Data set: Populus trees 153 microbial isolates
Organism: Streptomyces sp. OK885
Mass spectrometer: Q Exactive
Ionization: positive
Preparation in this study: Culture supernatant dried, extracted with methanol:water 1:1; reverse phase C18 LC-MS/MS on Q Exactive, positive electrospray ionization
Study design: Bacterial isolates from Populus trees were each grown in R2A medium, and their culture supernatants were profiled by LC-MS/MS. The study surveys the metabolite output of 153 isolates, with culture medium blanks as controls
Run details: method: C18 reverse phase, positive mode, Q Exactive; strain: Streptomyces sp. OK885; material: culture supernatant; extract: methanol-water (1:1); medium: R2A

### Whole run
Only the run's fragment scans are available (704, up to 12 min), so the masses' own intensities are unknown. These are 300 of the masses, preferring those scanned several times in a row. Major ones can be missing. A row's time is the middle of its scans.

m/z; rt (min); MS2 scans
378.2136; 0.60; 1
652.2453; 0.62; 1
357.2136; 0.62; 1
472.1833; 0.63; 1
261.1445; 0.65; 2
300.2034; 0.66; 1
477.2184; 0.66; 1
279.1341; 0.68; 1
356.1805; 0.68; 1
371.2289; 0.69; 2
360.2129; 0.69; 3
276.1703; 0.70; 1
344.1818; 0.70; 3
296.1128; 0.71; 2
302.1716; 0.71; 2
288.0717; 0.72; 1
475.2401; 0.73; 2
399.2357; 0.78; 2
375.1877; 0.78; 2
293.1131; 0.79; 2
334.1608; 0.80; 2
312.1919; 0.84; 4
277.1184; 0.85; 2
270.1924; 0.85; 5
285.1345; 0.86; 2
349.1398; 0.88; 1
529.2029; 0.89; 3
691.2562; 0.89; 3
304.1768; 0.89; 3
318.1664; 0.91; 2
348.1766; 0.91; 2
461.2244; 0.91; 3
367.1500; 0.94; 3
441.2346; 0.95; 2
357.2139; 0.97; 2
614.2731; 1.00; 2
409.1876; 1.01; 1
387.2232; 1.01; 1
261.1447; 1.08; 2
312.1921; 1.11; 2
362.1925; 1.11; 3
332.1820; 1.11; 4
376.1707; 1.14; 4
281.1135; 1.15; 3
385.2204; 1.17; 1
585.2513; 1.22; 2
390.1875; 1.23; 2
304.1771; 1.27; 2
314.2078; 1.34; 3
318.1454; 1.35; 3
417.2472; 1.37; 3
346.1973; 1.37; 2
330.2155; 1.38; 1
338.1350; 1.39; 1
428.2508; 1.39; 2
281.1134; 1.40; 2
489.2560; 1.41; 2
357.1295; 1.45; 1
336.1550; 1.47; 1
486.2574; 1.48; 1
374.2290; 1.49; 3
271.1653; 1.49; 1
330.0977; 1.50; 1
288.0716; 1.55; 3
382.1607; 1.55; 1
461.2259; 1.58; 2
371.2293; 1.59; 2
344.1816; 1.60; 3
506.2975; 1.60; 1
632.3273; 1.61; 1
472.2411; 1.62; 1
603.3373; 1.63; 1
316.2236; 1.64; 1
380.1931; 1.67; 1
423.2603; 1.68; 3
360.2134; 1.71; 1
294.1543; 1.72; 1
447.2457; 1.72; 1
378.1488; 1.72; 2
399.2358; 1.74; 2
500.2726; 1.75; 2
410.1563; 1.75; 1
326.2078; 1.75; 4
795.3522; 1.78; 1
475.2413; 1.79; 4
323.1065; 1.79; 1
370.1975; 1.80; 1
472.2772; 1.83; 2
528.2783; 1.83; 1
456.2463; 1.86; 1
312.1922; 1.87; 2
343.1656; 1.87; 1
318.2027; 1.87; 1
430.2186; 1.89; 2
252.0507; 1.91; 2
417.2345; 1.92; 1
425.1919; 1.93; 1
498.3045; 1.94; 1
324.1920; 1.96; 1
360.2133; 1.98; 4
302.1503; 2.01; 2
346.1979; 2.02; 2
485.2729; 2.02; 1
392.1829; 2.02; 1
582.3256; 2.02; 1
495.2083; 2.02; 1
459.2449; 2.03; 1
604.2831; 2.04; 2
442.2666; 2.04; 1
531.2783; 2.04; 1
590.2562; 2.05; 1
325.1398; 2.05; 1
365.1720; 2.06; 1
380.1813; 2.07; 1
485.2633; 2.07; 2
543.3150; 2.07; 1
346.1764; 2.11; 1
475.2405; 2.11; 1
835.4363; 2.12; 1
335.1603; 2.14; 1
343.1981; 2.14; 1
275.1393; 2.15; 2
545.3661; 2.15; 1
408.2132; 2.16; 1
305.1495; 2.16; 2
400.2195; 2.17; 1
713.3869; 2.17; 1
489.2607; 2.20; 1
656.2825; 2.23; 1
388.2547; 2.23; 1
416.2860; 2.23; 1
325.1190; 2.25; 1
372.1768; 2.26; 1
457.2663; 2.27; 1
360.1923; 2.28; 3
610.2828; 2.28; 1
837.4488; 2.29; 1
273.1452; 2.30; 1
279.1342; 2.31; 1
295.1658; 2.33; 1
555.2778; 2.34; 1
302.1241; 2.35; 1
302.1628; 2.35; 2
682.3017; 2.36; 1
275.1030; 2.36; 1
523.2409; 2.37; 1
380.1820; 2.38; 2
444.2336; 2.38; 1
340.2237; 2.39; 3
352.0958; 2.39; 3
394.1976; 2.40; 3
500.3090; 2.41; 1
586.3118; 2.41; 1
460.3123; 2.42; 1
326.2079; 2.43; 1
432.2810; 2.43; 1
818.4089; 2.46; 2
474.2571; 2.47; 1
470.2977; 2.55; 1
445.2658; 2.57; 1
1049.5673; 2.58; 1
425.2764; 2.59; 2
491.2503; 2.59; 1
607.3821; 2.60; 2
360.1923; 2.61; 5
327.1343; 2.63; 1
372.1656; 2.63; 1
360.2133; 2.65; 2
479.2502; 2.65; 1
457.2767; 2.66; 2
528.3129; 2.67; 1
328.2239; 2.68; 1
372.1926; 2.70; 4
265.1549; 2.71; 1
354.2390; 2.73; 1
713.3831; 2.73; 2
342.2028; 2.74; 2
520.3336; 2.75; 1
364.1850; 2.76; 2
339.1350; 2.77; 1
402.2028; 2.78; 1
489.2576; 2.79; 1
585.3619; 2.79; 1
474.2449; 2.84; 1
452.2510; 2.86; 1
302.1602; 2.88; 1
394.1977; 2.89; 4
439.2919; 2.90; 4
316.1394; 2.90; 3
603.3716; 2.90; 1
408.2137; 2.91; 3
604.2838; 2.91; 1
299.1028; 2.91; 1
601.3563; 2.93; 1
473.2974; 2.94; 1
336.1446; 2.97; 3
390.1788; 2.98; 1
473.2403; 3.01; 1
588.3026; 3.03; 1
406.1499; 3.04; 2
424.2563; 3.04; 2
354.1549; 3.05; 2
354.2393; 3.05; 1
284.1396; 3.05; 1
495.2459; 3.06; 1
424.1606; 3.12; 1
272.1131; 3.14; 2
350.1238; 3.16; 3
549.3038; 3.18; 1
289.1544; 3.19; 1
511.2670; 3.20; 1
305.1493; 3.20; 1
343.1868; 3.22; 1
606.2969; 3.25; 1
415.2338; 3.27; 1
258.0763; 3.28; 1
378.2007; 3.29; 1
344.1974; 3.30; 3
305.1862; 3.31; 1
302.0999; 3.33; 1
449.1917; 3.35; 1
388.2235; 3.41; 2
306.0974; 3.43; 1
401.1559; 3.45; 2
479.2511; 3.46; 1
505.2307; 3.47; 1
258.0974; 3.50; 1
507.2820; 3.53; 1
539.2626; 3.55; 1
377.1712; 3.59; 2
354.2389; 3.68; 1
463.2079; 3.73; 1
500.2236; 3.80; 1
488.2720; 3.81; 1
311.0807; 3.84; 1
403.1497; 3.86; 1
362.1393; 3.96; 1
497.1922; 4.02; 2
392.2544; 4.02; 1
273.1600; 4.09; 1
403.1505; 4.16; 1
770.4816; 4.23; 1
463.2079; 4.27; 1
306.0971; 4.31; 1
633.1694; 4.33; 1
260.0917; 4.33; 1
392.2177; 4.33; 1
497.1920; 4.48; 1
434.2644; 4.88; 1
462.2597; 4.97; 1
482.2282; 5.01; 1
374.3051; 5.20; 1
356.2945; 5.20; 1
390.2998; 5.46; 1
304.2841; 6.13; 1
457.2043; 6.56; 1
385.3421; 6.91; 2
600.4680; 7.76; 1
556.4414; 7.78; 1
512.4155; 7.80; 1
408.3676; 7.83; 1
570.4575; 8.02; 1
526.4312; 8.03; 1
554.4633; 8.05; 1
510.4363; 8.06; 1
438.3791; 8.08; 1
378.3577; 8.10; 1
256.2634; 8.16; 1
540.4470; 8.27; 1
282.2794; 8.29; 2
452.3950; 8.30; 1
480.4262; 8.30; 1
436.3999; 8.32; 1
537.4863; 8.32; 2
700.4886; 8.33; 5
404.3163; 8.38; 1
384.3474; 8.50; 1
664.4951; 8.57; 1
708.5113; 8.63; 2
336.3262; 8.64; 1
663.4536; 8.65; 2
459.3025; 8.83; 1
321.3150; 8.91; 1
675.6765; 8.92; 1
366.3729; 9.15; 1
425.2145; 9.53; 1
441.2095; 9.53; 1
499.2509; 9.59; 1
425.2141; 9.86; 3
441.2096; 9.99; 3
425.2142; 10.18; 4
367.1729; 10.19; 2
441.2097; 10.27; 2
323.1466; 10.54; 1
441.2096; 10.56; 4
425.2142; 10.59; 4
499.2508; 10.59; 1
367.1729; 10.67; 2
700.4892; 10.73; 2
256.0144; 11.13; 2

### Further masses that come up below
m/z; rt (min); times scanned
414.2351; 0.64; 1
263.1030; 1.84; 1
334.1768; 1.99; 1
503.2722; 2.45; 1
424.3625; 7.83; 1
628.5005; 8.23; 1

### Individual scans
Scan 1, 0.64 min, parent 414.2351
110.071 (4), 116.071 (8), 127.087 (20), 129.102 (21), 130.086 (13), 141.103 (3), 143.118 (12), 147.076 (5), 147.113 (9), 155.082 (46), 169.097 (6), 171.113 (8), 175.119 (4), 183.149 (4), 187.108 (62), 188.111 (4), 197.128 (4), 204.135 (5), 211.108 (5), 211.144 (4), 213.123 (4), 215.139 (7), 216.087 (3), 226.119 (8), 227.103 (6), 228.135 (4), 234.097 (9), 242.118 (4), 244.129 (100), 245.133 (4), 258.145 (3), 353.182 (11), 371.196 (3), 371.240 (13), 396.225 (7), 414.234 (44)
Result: [M+H]+ of C18H31N5O6; a weak lead is CC(N)C(=O)NC(C(=O)NCC(=O)N1CCCC1C(=O)NC(C)C(=O)O)C(C)C or something close to it.
Peaks:
- 110.071 C5H8N3+
- 116.071 C5H10NO2+
- 127.087 C6H11N2O+
- 130.086 C6H12NO2+
- 143.118 C7H15N2O+
- 147.076 C5H11N2O3+
- 147.113 C6H15N2O2+
- 155.082 C7H11N2O2+
- 169.097 C8H13N2O2+
- 171.113 C8H15N2O2+
- 175.119 C6H15N4O2+
- 183.149 C10H19N2O+
- 187.108 C8H15N2O3+
- 204.135 C8H18N3O3+
- 211.108 C10H15N2O3+
- 211.144 C11H19N2O2+
- 213.123 C10H17N2O3+
- 215.139 C10H19N2O3+
- 226.119 C10H16N3O3+
- 227.103 C10H15N2O4+
- 234.097 C9H16NO6+
- 242.118 C15H16NO2+
- 244.129 C10H18N3O4+
- 353.182 C16H25N4O5+
- 396.225 C18H30N5O5+
- 414.234 precursor

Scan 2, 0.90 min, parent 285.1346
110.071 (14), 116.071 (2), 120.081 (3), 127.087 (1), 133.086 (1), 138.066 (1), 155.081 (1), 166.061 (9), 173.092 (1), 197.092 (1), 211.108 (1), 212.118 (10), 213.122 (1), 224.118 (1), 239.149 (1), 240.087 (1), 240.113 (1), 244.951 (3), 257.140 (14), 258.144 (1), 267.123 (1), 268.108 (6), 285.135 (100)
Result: [M+H]+ of C15H16N4O2; a weak lead is CYCLO(-HIS-PHE), O=C1NC(Cc2cnc[nH]2)C(=O)NC1Cc1ccccc1 or something close to it.
Peaks:
- 110.071 C5H8N3+
- 116.071 C5H10NO2+
- 138.066 C6H8N3O+
- 155.081 C7H11N2O2+
- 166.061 C7H8N3O2+
- 212.118 C13H14N3+
- 240.113 C14H14N3O+
- 257.140 C14H17N4O+
- 268.108 C15H14N3O2+
- 285.135 precursor

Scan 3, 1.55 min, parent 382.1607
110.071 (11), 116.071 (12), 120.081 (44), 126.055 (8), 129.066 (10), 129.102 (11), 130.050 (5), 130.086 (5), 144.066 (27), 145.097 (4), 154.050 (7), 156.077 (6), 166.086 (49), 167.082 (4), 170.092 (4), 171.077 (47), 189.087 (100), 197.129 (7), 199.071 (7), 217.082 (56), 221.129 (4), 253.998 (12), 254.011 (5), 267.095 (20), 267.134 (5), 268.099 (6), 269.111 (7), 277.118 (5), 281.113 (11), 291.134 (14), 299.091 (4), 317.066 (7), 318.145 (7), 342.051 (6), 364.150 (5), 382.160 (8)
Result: [M+H]+ of C17H23N3O7; a weak lead is Ser-Glu-Phe, NC(CO)C(=O)NC(CCC(=O)O)C(=O)NC(Cc1ccccc1)C(=O)O or something close to it.
Peaks:
- 110.071 C5H8N3+
- 116.071 C5H10NO2+
- 126.055 C6H8NO2+
- 129.066 C5H9N2O2+
- 130.050 C5H8NO3+
- 130.086 C6H12NO2+
- 144.066 C6H10NO3+
- 145.097 C6H13N2O2+
- 154.050 C7H8NO3+
- 156.077 C6H10N3O2+
- 166.086 C9H12NO2+
- 171.077 C7H11N2O3+
- 189.087 C7H13N2O4+
- 197.129 C10H17N2O2+
- 199.071 C8H11N2O4+
- 217.082 C8H13N2O5+
- 221.129 C12H17N2O2+
- 267.134 C13H19N2O4+
- 277.118 C14H17N2O4+
- 281.113 C13H17N2O5+
- 291.134 C15H19N2O4+
- 318.145 C16H20N3O4+
- 364.150 C17H22N3O6+
- 382.160 precursor

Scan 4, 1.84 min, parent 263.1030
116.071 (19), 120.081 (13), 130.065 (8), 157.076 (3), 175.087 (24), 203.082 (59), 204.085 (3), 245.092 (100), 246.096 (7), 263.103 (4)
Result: [M+H]+ of C13H14N2O4; a weak lead is O=C(O)CC1NC(=O)C(Cc2ccccc2)NC1=O or something close to it.
Peaks:
- 116.071 C5H10NO2+
- 130.065 C9H8N+
- 175.087 C10H11N2O+
- 203.082 C11H11N2O2+
- 245.092 C13H13N2O3+
- 263.103 precursor

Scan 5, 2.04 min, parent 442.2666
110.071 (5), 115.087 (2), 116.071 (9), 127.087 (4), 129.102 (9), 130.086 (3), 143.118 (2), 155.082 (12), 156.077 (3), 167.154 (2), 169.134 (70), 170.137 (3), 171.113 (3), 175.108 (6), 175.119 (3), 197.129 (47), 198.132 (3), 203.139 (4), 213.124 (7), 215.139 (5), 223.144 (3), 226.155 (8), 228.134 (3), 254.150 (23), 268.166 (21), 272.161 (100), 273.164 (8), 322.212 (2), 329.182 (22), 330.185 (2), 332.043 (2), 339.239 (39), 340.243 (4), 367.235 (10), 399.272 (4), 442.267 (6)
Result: [M+H]+ of C20H35N5O6; a weak lead is CCC(C)C(N)C(=O)N1CCCC1C(=O)NCC(=O)NC(C(=O)NCC(=O)O)C(C)C or something close to it.
Peaks:
- 110.071 C5H8N3+
- 116.071 C5H10NO2+
- 127.087 C6H11N2O+
- 155.082 C7H11N2O2+
- 169.134 C9H17N2O+
- 175.108 C7H15N2O3+
- 197.129 C10H17N2O2+
- 213.124 C10H17N2O3+
- 215.139 C10H19N2O3+
- 226.155 C11H20N3O2+
- 254.150 C12H20N3O3+
- 268.166 C13H22N3O3+
- 272.161 C12H22N3O4+
- 329.182 C14H25N4O5+
- 339.239 C17H31N4O3+
- 367.235 C18H31N4O4+
- 442.267 precursor

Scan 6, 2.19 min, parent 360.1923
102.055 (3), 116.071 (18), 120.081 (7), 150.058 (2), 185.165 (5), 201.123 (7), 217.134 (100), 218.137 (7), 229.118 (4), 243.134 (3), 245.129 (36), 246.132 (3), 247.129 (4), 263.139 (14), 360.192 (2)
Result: Likely Pro-Phe-Pro, O=C(NC(Cc1ccccc1)C(=O)N1CCCC1C(=O)O)C1CCCN1 or a close isomer (C19H25N3O4, [M+H]+). Class: Polypeptides.
Peaks:
- 116.071 C5H10NO2+
- 185.165 C10H21N2O+
- 201.123 C9H17N2O3+
- 217.134 C13H17N2O+
- 229.118 C10H17N2O4+
- 245.129 C14H17N2O2+
- 263.139 C14H19N2O3+
- 360.192 precursor

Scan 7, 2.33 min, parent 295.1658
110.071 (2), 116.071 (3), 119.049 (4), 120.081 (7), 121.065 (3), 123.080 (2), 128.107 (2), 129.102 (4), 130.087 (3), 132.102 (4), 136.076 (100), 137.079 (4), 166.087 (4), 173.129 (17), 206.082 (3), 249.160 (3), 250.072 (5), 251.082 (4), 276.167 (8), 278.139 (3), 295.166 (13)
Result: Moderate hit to H-Tyr-Leu-OH, CC(C)CC(NC(=O)C(N)Cc1ccc(O)cc1)C(=O)O; C15H22N2O4 as [M+H]+. The formula is firmer than the structure. Could also be H-Tyr-Ile-OH (CCC(C)C(NC(=O)C(N)Cc1ccc(O)cc1)C(=O)O).
Peaks:
- 119.049 C8H7O+
- 121.065 C8H9O+
- 130.087 C6H12NO2+
- 132.102 C6H14NO2+
- 136.076 C8H10NO+
- 166.087 C9H12NO2+
- 249.160 C14H21N2O2+
- 278.139 C15H20NO4+
- 295.166 precursor

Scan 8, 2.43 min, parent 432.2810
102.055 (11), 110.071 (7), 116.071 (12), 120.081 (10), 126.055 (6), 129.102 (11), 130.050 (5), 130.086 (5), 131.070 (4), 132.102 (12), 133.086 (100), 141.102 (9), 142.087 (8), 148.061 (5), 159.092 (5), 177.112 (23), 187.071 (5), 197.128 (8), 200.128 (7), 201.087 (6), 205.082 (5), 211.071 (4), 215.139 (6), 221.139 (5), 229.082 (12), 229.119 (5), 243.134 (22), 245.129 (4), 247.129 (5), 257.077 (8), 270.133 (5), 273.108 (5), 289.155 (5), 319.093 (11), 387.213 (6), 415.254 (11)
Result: Likely Nonaethylene glycol, OCCOCCOCCOCCOCCOCCOCCOCCOCCO or a close isomer (C18H38O10, [M+NH4]+).
Possible structures for C18H38O10 [M+NH4]+ (probability):
- Nonaethylene glycol, OCCOCCOCCOCCOCCOCCOCCOCCOCCO, p=0.35
- none of these, p=0.65
Peaks:
- 131.070 C6H11O3+
- 133.086 C6H13O3+
- 177.112 C8H17O4+
- 200.128 C10H18NO3+
- 221.139 C10H21O5+
- 415.254 C18H39O10+

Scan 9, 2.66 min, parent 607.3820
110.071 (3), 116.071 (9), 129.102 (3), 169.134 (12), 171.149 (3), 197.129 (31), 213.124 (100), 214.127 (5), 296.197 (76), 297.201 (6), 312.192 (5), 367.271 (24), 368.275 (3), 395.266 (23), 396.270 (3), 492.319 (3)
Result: [M+H]+ of C30H50N6O7; a weak lead is CC(C)C(NC(=O)C1CCCN1)C(=O)NC(C(=O)NC(C(=O)N1CCCC1C(=O)N1CCCC1C(=O)O)C(C)C)C(C)C or something close to it.
Peaks:
- 116.071 C5H10NO2+
- 169.134 C9H17N2O+
- 197.129 C10H17N2O2+
- 213.124 C10H17N2O3+
- 296.197 C15H26N3O3+
- 312.192 C15H26N3O4+
- 395.266 C20H35N4O4+

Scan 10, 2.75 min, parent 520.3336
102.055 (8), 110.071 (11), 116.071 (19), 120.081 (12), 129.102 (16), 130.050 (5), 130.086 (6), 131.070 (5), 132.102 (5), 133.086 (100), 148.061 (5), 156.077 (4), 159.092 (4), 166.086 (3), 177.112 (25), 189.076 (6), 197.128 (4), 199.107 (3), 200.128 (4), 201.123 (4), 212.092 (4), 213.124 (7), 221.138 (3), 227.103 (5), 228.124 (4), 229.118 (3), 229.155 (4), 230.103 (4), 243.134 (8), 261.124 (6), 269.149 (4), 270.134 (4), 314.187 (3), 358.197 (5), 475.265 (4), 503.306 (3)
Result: Likely undecaethylene glycol, OCCOCCOCCOCCOCCOCCOCCOCCOCCOCCOCCO (C22H46O12, [M+NH4]+).
Possible structures for C22H46O12 [M+NH4]+ (probability):
- undecaethylene glycol, OCCOCCOCCOCCOCCOCCOCCOCCOCCOCCOCCO, p=0.83
- none of these, p=0.17
Peaks:
- 131.070 C6H11O3+
- 133.086 C6H13O3+
- 177.112 C8H17O4+
- 189.076 C8H13O5+
- 228.124 C11H18NO4+
- 270.134 C13H20NO5+

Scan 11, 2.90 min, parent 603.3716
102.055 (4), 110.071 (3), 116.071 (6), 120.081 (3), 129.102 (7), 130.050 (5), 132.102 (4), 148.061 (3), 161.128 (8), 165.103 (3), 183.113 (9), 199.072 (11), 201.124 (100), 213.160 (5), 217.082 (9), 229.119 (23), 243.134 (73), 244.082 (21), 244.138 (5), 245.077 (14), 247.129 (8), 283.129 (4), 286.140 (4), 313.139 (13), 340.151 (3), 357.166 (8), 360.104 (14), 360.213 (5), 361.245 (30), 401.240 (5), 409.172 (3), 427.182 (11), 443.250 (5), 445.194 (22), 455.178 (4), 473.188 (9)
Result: Likely CC(=O)NCCCCCN(O)C(=O)CCC(=O)NCCCCCN(O)C(=O)CCC(=O)NCCCCCN(O)C(C)=O or a close isomer (C27H50N6O9, [M+H]+).
Possible structures for C27H50N6O9 [M+H]+ (probability):
- CC(=O)NCCCCCN(O)C(=O)CCC(=O)NCCCCCN(O)C(=O)CCC(=O)NCCCCCN(O)C(C)=O, p=0.50
- CC(=O)NCCCCCN(O)C(=O)CCC(=O)NC(C)(C)C(C)N(O)C(=O)CCC(=O)NC(C)C(C)(C)N(O)C(C)=O, p=0.04
- none of these, p=0.46
Peaks:
- 102.055 C4H8NO2+
- 116.071 C5H10NO2+
- 130.050 C5H8NO3+
- 161.128 C7H17N2O2+
- 183.113 C9H15N2O2+
- 199.072 C8H11N2O4+
- 201.124 C9H17N2O3+
- 213.160 C11H21N2O2+
- 217.082 C8H13N2O5+
- 229.119 C10H17N2O4+
- 243.134 C11H19N2O4+
- 244.082 C10H14NO6+
- 245.077 C9H13N2O6+
- 247.129 C10H19N2O5+
- 313.139 C14H21N2O6+
- 357.166 C16H25N2O7+
- 360.104 C13H18N3O9+
- 360.213 C16H30N3O6+
- 361.245 C16H33N4O5+
- 401.240 C18H33N4O6+
- 427.182 C20H29NO9+•
- 443.250 C20H35N4O7+
- 445.194 C18H29N4O9+

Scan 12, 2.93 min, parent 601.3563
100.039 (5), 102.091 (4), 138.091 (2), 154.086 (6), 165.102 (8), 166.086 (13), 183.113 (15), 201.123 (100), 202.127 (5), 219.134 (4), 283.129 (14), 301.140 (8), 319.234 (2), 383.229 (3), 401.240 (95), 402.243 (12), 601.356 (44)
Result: [M+H]+ of deferrioxamine E (C27H48N6O9); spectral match. O=C1CCC(=O)N(O)CCCCCNC(=O)CCC(=O)N(O)CCCCCNC(=O)CCC(=O)N(O)CCCCCN1.
Peaks:
- 100.039 C4H6NO2+
- 102.091 C5H12NO+
- 138.091 C8H12NO+
- 154.086 C8H12NO2+
- 165.102 C9H13N2O+
- 166.086 C9H12NO2+
- 183.113 C9H15N2O2+
- 201.123 C9H17N2O3+
- 219.134 C9H19N2O4+
- 283.129 C13H19N2O5+
- 301.140 C13H21N2O6+
- 319.234 C14H31N4O4+
- 401.240 C18H33N4O6+
- 601.356 precursor

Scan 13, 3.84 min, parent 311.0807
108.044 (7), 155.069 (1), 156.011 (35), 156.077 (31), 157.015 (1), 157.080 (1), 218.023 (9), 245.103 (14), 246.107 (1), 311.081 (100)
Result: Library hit: Sulfadimethoxine; C12H14N4O4S; [M+H]+; COc1cc(NS(=O)(=O)c2ccc(N)cc2)nc(OC)n1.
Peaks:
- 108.044 C6H6NO+
- 156.011 C6H6NO2S+
- 156.077 C6H10N3O2+
- 218.023 C6H8N3O4S+
- 245.103 C12H13N4O2+
- 311.081 precursor

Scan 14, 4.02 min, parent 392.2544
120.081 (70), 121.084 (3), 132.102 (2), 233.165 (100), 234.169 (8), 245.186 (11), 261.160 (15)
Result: [M+H]+ of C21H33N3O4; a weak lead is Phe-Leu-Leu, CC(C)CC(NC(=O)C(CC(C)C)NC(=O)C(N)Cc1ccccc1)C(=O)O or something close to it. Class: Polypeptides.
Possible structures for C21H33N3O4 [M+H]+ (probability):
- Phe-Leu-Leu, CC(C)CC(NC(=O)C(CC(C)C)NC(=O)C(N)Cc1ccccc1)C(=O)O, p=0.34
- Phe-Leu-Ile, CCC(C)C(NC(=O)C(CC(C)C)NC(=O)C(N)Cc1ccccc1)C(=O)O, p=0.14
- Phe-Ile-Leu, CCC(C)C(NC(=O)C(N)Cc1ccccc1)C(=O)NC(CC(C)C)C(=O)O, p=0.08
- Phe-Ile-Ile, CCC(C)C(NC(=O)C(NC(=O)C(N)Cc1ccccc1)C(C)CC)C(=O)O, p=0.05
- none of these, p=0.39
Peaks:
- 233.165 C14H21N2O+
- 245.186 C12H25N2O3+
- 261.160 C15H21N2O2+

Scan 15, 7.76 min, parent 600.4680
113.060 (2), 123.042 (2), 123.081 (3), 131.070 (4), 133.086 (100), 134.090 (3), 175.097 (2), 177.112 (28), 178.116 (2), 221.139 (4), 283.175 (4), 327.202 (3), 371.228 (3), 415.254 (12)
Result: Likely Polidocanol, CCCCCCCCCCCCOCCOCCOCCOCCOCCOCCOCCOCCOCCO or a close isomer (C30H62O10, [M+NH4]+).
Peaks:
- 133.086 C6H13O3+
- 177.112 C8H17O4+
- 415.254 C18H39O10+

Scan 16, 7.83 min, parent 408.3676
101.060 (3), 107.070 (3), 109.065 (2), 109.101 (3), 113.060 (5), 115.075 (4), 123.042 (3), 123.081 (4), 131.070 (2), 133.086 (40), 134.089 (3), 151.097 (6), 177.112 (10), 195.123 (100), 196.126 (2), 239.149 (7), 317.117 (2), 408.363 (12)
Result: [M+NH4]+ of C22H46O5; a weak lead is 2-[2-[2-(2-tetradecoxyethoxy)ethoxy]ethoxy]ethanol, CCCCCCCCCCCCCCOCCOCCOCCOCCO or something close to it. Class: Organooxygen compounds.
Peaks:
- 113.060 C6H9O2+
- 151.097 C6H15O4+
- 195.123 C8H19O5+

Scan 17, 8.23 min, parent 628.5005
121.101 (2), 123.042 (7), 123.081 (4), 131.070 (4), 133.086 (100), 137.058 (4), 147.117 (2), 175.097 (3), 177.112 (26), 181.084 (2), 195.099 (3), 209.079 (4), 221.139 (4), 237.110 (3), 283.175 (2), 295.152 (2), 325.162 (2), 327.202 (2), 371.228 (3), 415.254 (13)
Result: [M+NH4]+ of C32H66O10; a weak lead is CCCCCCCCCCCCCCOCCOCCOCCOCCOCCOCCOCCOCCOCCO or something close to it.
Peaks:
- 131.070 C6H11O3+
- 133.086 C6H13O3+
- 177.112 C8H17O4+
- 221.139 C10H21O5+
- 415.254 C18H39O10+

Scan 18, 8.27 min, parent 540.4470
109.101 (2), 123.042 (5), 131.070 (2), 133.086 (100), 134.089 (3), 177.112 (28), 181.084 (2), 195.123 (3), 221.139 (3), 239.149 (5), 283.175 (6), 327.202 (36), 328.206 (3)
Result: [M+NH4]+ of C28H58O8; a weak lead is CCCCCCCCCCCCCCOCCOCCOCCOCCOCCOCCOCCO or something close to it.
Peaks:
- 239.149 C10H23O6+
- 283.175 C12H27O7+
- 327.202 C14H31O8+

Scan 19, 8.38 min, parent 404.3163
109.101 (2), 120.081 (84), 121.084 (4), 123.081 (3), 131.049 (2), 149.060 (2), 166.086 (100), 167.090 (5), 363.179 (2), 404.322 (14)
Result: Neutral formula C25H41NO3 ([M+H]+); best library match Phe-C16:0, SMILES CCCCCCCCCCCCCCCC(=O)NC(Cc1ccccc1)C(=O)O. Could also be FA 16:0 amide of phenylalanine.
Peaks:
- 109.101 C8H13+
- 131.049 C9H7O+
- 149.060 C9H9O2+
- 166.086 C9H12NO2+

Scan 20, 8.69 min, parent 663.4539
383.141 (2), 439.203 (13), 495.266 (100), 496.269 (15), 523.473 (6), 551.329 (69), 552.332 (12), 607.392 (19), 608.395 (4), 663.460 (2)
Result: Neutral formula C42H63O4P ([M+H]+); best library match Tris(2,4-di-tert-butylphenyl)phosphate, SMILES c1(C(C)(C)C)ccc(OP(=O)(Oc2ccc(C(C)(C)C)cc2C(C)(C)C)Oc2ccc(C(C)(C)C)cc2C(C)(C)C)c(C(C)(C)C)c1.
Peaks:
- 383.141 C22H24O4P+
- 439.203 C26H32O4P+
- 495.266 C30H40O4P+
- 551.329 C34H48O4P+
- 607.392 C38H56O4P+
- 663.460 precursor

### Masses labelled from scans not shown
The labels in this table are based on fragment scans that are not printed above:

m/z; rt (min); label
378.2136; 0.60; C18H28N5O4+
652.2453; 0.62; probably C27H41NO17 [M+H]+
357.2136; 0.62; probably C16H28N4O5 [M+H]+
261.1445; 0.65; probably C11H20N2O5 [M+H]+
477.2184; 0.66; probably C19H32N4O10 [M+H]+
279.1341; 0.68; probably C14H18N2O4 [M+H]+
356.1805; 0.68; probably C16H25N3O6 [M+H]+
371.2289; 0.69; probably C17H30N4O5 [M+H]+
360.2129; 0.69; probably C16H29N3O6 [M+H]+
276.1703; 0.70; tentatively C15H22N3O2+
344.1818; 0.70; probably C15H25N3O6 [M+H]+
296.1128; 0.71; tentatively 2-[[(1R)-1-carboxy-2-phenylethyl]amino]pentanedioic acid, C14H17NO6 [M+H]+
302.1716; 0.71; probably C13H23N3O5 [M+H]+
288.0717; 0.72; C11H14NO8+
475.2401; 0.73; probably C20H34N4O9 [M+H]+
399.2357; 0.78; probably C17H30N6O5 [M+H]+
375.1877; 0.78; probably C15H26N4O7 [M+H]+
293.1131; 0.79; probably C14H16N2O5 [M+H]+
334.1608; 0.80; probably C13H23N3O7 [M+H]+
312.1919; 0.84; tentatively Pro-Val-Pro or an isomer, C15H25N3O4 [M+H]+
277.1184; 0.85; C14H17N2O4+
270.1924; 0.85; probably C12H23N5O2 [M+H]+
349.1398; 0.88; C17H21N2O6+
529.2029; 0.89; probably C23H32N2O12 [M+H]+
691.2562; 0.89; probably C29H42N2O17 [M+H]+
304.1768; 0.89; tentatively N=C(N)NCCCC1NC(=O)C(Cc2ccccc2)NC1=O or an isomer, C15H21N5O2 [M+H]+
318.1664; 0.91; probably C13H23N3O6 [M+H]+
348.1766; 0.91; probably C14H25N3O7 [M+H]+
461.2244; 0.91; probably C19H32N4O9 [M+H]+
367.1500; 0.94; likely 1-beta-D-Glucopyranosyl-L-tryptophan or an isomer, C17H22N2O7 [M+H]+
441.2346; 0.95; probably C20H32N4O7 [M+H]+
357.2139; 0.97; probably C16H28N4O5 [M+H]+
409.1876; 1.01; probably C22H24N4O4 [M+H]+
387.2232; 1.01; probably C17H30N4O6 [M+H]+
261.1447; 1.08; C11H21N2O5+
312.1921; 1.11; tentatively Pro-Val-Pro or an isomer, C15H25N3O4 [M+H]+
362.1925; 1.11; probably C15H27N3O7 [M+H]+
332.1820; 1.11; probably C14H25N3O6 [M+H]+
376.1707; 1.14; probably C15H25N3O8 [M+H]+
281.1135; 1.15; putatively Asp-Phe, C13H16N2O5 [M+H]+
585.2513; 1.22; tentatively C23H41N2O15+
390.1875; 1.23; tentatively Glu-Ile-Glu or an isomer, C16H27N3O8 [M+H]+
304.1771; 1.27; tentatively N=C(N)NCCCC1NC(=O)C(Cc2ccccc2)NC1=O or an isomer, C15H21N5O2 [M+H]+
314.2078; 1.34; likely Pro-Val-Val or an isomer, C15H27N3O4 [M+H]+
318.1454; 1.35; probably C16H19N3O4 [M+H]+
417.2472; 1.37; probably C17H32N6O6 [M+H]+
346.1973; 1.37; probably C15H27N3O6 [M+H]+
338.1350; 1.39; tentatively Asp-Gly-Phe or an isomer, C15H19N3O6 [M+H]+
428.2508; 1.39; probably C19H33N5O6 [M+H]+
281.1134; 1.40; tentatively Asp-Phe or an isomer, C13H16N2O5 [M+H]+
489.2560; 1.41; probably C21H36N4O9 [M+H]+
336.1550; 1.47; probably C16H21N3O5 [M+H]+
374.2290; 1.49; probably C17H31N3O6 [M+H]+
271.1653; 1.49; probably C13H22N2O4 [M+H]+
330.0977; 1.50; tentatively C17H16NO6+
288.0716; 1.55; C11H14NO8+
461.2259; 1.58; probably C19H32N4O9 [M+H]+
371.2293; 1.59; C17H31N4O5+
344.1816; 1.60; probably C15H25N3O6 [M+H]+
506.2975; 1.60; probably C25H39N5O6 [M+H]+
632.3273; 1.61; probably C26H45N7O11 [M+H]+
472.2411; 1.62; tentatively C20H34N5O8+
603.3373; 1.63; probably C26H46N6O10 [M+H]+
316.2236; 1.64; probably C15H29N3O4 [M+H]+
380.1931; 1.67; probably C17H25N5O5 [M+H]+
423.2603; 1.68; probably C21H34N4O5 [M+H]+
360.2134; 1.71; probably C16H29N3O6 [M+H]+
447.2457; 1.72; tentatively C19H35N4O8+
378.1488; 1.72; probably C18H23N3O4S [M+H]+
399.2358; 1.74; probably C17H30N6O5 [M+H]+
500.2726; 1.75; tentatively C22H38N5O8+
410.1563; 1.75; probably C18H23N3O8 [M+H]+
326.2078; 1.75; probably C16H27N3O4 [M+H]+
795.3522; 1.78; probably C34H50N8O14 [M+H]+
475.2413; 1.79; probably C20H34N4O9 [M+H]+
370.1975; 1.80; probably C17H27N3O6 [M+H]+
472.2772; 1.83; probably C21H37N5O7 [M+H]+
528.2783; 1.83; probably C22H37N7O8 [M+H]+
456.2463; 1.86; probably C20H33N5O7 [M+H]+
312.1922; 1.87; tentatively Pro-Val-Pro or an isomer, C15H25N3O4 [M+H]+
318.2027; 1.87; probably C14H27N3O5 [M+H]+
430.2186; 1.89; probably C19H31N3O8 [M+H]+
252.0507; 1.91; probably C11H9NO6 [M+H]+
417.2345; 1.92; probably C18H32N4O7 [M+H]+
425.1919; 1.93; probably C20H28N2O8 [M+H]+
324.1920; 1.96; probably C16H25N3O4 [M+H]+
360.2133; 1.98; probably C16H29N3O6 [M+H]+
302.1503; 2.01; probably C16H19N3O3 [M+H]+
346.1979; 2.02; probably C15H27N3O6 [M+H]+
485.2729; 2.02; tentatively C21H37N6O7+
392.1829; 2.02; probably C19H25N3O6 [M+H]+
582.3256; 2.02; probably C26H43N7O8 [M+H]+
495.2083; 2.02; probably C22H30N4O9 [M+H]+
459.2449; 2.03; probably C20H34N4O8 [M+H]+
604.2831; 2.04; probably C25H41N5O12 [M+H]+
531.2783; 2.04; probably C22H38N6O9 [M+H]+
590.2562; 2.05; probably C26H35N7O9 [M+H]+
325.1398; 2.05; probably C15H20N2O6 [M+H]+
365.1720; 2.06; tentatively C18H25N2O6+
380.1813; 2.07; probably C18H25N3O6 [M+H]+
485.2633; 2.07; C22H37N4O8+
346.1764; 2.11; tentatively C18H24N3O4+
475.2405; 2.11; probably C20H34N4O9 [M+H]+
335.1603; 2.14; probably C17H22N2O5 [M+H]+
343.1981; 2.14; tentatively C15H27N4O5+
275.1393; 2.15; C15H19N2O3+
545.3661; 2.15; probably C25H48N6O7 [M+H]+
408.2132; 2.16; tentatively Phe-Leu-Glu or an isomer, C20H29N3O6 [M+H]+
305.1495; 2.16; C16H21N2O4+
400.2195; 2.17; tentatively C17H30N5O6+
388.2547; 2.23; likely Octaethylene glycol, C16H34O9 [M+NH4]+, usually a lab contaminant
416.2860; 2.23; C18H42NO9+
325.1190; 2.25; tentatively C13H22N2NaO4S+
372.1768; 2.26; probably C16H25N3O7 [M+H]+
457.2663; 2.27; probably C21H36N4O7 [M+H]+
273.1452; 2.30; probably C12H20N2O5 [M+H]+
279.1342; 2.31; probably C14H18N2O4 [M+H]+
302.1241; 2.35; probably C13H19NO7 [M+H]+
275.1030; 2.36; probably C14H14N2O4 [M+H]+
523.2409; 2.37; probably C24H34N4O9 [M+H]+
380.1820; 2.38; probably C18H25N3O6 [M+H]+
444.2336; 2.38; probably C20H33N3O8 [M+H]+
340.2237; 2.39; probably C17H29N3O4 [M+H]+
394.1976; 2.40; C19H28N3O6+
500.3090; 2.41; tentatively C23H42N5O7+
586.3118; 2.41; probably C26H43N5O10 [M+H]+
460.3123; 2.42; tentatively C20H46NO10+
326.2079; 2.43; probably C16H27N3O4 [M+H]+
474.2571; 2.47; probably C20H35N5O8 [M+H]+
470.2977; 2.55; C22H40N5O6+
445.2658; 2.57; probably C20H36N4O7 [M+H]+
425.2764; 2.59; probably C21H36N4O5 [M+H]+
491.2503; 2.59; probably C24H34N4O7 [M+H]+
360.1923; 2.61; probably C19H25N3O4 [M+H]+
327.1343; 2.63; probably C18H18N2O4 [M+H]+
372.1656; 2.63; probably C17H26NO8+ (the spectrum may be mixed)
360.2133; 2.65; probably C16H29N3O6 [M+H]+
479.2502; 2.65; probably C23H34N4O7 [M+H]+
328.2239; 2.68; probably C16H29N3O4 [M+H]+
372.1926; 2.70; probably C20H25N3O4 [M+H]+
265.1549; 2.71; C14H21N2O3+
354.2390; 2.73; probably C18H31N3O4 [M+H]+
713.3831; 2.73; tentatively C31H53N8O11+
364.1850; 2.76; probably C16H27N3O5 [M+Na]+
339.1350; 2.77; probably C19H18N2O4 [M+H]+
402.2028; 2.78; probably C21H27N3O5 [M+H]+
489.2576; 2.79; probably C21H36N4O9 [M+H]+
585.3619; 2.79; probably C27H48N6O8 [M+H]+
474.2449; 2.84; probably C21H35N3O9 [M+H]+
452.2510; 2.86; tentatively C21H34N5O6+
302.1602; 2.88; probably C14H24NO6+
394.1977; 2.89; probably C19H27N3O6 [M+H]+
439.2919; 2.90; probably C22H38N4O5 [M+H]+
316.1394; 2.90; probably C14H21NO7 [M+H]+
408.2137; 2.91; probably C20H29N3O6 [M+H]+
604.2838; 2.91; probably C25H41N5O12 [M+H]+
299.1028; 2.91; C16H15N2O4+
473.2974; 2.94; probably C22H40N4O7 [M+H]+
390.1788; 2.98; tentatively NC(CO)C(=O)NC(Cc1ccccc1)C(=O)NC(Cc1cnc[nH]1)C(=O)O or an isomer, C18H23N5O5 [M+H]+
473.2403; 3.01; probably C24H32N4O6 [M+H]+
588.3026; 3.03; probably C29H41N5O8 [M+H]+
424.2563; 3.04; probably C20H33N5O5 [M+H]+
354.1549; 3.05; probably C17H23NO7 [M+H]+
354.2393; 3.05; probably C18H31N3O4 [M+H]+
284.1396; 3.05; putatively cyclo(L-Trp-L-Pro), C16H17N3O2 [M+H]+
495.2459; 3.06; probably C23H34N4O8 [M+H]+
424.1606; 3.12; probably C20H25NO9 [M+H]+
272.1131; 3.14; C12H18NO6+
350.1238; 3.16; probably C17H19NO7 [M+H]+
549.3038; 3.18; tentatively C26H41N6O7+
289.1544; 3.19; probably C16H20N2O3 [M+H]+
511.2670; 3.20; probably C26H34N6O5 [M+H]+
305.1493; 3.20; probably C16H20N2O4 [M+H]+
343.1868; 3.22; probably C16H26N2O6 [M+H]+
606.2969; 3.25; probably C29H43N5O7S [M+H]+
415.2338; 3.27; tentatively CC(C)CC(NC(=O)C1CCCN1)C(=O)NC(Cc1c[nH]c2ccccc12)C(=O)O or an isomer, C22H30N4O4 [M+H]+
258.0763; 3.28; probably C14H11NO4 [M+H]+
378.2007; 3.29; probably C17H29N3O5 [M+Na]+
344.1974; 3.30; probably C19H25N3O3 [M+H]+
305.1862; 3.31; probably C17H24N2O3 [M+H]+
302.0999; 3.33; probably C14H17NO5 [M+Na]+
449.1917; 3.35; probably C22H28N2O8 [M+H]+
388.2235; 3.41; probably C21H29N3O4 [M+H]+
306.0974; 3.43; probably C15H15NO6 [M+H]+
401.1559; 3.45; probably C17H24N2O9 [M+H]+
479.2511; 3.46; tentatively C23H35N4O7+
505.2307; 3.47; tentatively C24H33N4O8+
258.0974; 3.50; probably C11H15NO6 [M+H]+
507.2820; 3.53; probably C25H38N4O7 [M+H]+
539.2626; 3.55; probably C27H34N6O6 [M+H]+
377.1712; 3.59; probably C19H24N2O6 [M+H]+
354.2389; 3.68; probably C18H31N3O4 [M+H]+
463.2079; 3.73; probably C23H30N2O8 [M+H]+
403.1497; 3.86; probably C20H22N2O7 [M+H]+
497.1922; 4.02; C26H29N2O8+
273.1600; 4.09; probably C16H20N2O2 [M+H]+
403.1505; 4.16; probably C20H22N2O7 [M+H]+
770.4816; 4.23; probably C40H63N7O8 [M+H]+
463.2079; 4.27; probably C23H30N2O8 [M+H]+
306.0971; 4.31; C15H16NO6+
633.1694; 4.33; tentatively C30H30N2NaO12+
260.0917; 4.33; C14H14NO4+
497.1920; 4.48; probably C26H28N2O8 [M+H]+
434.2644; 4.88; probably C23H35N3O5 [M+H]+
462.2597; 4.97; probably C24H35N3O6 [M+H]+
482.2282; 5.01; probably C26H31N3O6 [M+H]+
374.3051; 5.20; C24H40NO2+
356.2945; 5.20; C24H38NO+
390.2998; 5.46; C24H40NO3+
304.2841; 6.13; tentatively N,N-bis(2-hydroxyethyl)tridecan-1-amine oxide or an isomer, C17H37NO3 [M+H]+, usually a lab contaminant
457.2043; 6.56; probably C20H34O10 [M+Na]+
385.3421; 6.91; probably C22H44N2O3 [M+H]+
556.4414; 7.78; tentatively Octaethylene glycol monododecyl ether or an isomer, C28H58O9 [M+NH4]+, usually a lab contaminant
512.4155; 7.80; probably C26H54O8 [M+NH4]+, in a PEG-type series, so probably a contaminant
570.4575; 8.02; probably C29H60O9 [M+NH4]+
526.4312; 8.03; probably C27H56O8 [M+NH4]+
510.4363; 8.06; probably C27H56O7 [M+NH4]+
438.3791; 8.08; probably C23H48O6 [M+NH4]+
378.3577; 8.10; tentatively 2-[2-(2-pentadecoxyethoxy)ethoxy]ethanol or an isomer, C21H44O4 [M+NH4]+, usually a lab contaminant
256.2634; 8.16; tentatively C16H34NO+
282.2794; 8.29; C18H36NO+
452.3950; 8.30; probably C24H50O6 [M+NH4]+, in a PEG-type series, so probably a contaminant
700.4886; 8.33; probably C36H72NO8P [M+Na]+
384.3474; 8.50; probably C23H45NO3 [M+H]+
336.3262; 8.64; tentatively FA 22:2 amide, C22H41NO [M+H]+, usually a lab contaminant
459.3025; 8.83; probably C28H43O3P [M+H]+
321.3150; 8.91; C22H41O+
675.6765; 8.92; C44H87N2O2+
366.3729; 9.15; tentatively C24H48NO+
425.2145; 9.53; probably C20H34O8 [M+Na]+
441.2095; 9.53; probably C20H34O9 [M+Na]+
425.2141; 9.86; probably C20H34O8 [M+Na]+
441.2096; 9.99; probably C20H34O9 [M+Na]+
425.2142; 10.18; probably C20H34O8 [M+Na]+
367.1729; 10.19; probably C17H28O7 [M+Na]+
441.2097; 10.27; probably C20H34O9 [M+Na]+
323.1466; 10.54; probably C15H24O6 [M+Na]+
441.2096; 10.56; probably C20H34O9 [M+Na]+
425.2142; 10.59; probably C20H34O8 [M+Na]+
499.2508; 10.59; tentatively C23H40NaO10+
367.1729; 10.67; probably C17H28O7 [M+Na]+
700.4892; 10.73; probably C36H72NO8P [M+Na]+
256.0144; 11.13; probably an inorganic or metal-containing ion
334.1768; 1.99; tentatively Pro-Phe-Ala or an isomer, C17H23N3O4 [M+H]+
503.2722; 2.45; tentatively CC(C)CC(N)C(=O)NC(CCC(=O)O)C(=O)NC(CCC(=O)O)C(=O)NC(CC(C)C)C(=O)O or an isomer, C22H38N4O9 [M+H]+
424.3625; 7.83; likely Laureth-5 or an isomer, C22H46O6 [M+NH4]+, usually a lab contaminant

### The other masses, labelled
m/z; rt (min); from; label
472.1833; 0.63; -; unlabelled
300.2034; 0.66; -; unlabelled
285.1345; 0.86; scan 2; tentatively CYCLO(-HIS-PHE) or an isomer, C15H16N4O2 [M+H]+
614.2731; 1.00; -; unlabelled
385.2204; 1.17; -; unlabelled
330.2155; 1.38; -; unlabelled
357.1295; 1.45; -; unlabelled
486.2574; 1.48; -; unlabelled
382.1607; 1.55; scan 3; tentatively Ser-Glu-Phe or an isomer, C17H23N3O7 [M+H]+
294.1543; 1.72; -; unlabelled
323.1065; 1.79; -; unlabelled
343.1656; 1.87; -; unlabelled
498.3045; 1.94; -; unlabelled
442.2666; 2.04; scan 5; tentatively CCC(C)C(N)C(=O)N1CCCC1C(=O)NCC(=O)NC(C(=O)NCC(=O)O)C(C)C or an isomer, C20H35N5O6 [M+H]+
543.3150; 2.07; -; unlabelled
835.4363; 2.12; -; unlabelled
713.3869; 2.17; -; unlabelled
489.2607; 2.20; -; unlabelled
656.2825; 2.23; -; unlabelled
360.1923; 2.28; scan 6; likely Pro-Phe-Pro or an isomer, C19H25N3O4 [M+H]+
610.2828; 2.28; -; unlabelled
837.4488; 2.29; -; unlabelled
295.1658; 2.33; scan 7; tentatively H-Tyr-Leu-OH or an isomer, C15H22N2O4 [M+H]+
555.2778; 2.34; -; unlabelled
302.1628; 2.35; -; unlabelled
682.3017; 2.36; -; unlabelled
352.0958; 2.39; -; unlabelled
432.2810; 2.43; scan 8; likely Nonaethylene glycol or an isomer, C18H38O10 [M+NH4]+, usually a lab contaminant
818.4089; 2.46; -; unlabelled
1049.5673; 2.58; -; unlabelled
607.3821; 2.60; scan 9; tentatively CC(C)C(NC(=O)C1CCCN1)C(=O)NC(C(=O)NC(C(=O)N1CCCC1C(=O)N1CCCC1C(=O)O)C(C)C)C(C)C or an isomer, C30H50N6O7 [M+H]+
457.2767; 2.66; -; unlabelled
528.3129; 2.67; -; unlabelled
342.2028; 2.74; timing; probably [M+H]+ of the molecule that gives 364.1850 (C16H27N3O5)
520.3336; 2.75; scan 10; likely undecaethylene glycol, C22H46O12 [M+NH4]+, usually a lab contaminant
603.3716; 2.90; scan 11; likely CC(=O)NCCCCCN(O)C(=O)CCC(=O)NCCCCCN(O)C(=O)CCC(=O)NCCCCCN(O)C(C)=O or an isomer, C27H50N6O9 [M+H]+
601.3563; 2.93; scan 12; putatively deferrioxamine E, C27H48N6O9 [M+H]+
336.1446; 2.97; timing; probably [M+H-H2O]+ of the molecule that gives 354.1549 (C17H23NO7)
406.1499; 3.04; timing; probably [M+H-H2O]+ of the molecule that gives 424.1606 (C20H25NO9)
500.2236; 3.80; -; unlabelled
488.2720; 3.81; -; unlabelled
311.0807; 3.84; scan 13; putatively Sulfadimethoxine, C12H14N4O4S [M+H]+, often an added standard
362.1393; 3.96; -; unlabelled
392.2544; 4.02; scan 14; tentatively Phe-Leu-Leu or an isomer, C21H33N3O4 [M+H]+
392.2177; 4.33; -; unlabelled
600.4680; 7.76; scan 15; likely Polidocanol or an isomer, C30H62O10 [M+NH4]+, usually a lab contaminant
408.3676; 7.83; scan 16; tentatively 2-[2-[2-(2-tetradecoxyethoxy)ethoxy]ethoxy]ethanol or an isomer, C22H46O5 [M+NH4]+, usually a lab contaminant
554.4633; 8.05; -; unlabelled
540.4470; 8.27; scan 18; tentatively CCCCCCCCCCCCCCOCCOCCOCCOCCOCCOCCOCCO or an isomer, C28H58O8 [M+NH4]+, usually a lab contaminant
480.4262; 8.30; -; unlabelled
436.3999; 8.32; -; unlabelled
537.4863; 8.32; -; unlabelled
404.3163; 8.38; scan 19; putatively Phe-C16:0 or an isomer, C25H41NO3 [M+H]+
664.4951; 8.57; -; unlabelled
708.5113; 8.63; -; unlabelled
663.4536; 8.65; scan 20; putatively Tris(2,4-di-tert-butylphenyl)phosphate, C42H63O4P [M+H]+, usually a lab contaminant
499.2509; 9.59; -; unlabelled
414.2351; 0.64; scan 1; tentatively CC(N)C(=O)NC(C(=O)NCC(=O)N1CCCC1C(=O)NC(C)C(=O)O)C(C)C or an isomer, C18H31N5O6 [M+H]+
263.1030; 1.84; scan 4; tentatively O=C(O)CC1NC(=O)C(Cc2ccccc2)NC1=O or an isomer, C13H14N2O4 [M+H]+
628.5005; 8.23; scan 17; tentatively CCCCCCCCCCCCCCOCCOCCOCCOCCOCCOCCOCCOCCOCCO or an isomer, C32H66O10 [M+NH4]+, usually a lab contaminant

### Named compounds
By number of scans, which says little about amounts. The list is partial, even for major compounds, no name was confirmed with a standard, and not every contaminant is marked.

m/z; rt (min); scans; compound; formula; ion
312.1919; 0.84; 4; tentatively Pro-Val-Pro or an isomer; C15H25N3O4; [M+H]+
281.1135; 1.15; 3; putatively Asp-Phe; C13H16N2O5; [M+H]+
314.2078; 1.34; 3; likely Pro-Val-Val or an isomer; C15H27N3O4; [M+H]+
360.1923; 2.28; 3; likely Pro-Phe-Pro or an isomer; C19H25N3O4; [M+H]+
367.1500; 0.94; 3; likely 1-beta-D-Glucopyranosyl-L-tryptophan or an isomer; C17H22N2O7; [M+H]+
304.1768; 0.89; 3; tentatively N=C(N)NCCCC1NC(=O)C(Cc2ccccc2)NC1=O or an isomer; C15H21N5O2; [M+H]+
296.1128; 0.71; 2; tentatively 2-[[(1R)-1-carboxy-2-phenylethyl]amino]pentanedioic acid; C14H17NO6; [M+H]+
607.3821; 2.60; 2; tentatively CC(C)C(NC(=O)C1CCCN1)C(=O)NC(C(=O)NC(C(=O)N1CCCC1C(=O)N1CCCC1C(=O)O)C(C)C)C(C)C or an isomer; C30H50N6O7; [M+H]+
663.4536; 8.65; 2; putatively Tris(2,4-di-tert-butylphenyl)phosphate, usually a lab contaminant; C42H63O4P; [M+H]+
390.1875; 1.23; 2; tentatively Glu-Ile-Glu or an isomer; C16H27N3O8; [M+H]+
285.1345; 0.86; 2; tentatively CYCLO(-HIS-PHE) or an isomer; C15H16N4O2; [M+H]+
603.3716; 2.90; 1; likely CC(=O)NCCCCCN(O)C(=O)CCC(=O)NCCCCCN(O)C(=O)CCC(=O)NCCCCCN(O)C(C)=O or an isomer; C27H50N6O9; [M+H]+
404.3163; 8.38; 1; putatively Phe-C16:0 or an isomer; C25H41NO3; [M+H]+
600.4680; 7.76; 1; likely Polidocanol or an isomer, usually a lab contaminant; C30H62O10; [M+NH4]+
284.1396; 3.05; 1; putatively cyclo(L-Trp-L-Pro); C16H17N3O2; [M+H]+
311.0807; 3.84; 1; putatively Sulfadimethoxine, often an added standard; C12H14N4O4S; [M+H]+
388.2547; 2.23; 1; likely Octaethylene glycol, usually a lab contaminant; C16H34O9; [M+NH4]+
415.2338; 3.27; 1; tentatively CC(C)CC(NC(=O)C1CCCN1)C(=O)NC(Cc1c[nH]c2ccccc12)C(=O)O or an isomer; C22H30N4O4; [M+H]+
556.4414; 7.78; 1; tentatively Octaethylene glycol monododecyl ether or an isomer, usually a lab contaminant; C28H58O9; [M+NH4]+
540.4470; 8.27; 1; tentatively CCCCCCCCCCCCCCOCCOCCOCCOCCOCCOCCOCCO or an isomer, usually a lab contaminant; C28H58O8; [M+NH4]+
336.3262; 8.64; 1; tentatively FA 22:2 amide, usually a lab contaminant; C22H41NO; [M+H]+
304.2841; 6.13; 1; tentatively N,N-bis(2-hydroxyethyl)tridecan-1-amine oxide or an isomer, usually a lab contaminant; C17H37NO3; [M+H]+
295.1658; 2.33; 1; tentatively H-Tyr-Leu-OH or an isomer; C15H22N2O4; [M+H]+
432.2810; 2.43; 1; likely Nonaethylene glycol or an isomer, usually a lab contaminant; C18H38O10; [M+NH4]+
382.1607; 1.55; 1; tentatively Ser-Glu-Phe or an isomer; C17H23N3O7; [M+H]+
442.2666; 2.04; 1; tentatively CCC(C)C(N)C(=O)N1CCCC1C(=O)NCC(=O)NC(C(=O)NCC(=O)O)C(C)C or an isomer; C20H35N5O6; [M+H]+
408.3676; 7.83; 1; tentatively 2-[2-[2-(2-tetradecoxyethoxy)ethoxy]ethoxy]ethanol or an isomer, usually a lab contaminant; C22H46O5; [M+NH4]+
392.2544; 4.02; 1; tentatively Phe-Leu-Leu or an isomer; C21H33N3O4; [M+H]+
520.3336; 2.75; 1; likely undecaethylene glycol, usually a lab contaminant; C22H46O12; [M+NH4]+
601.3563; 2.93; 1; putatively deferrioxamine E; C27H48N6O9; [M+H]+
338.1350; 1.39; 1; tentatively Asp-Gly-Phe or an isomer; C15H19N3O6; [M+H]+
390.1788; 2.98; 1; tentatively NC(CO)C(=O)NC(Cc1ccccc1)C(=O)NC(Cc1cnc[nH]1)C(=O)O or an isomer; C18H23N5O5; [M+H]+
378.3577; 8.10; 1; tentatively 2-[2-(2-pentadecoxyethoxy)ethoxy]ethanol or an isomer, usually a lab contaminant; C21H44O4; [M+NH4]+
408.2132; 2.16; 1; tentatively Phe-Leu-Glu or an isomer; C20H29N3O6; [M+H]+
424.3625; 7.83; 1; likely Laureth-5 or an isomer, usually a lab contaminant; C22H46O6; [M+NH4]+
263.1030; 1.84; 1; tentatively O=C(O)CC1NC(=O)C(Cc2ccccc2)NC1=O or an isomer; C13H14N2O4; [M+H]+
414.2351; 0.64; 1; tentatively CC(N)C(=O)NC(C(=O)NCC(=O)N1CCCC1C(=O)NC(C)C(=O)O)C(C)C or an isomer; C18H31N5O6; [M+H]+
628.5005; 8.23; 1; tentatively CCCCCCCCCCCCCCOCCOCCOCCOCCOCCOCCOCCOCCOCCO or an isomer, usually a lab contaminant; C32H66O10; [M+NH4]+
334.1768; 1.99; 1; tentatively Pro-Phe-Ala or an isomer; C17H23N3O4; [M+H]+
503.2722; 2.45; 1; tentatively CC(C)CC(N)C(=O)NC(CCC(=O)O)C(=O)NC(CCC(=O)O)C(=O)NC(CC(C)C)C(=O)O or an isomer; C22H38N4O9; [M+H]+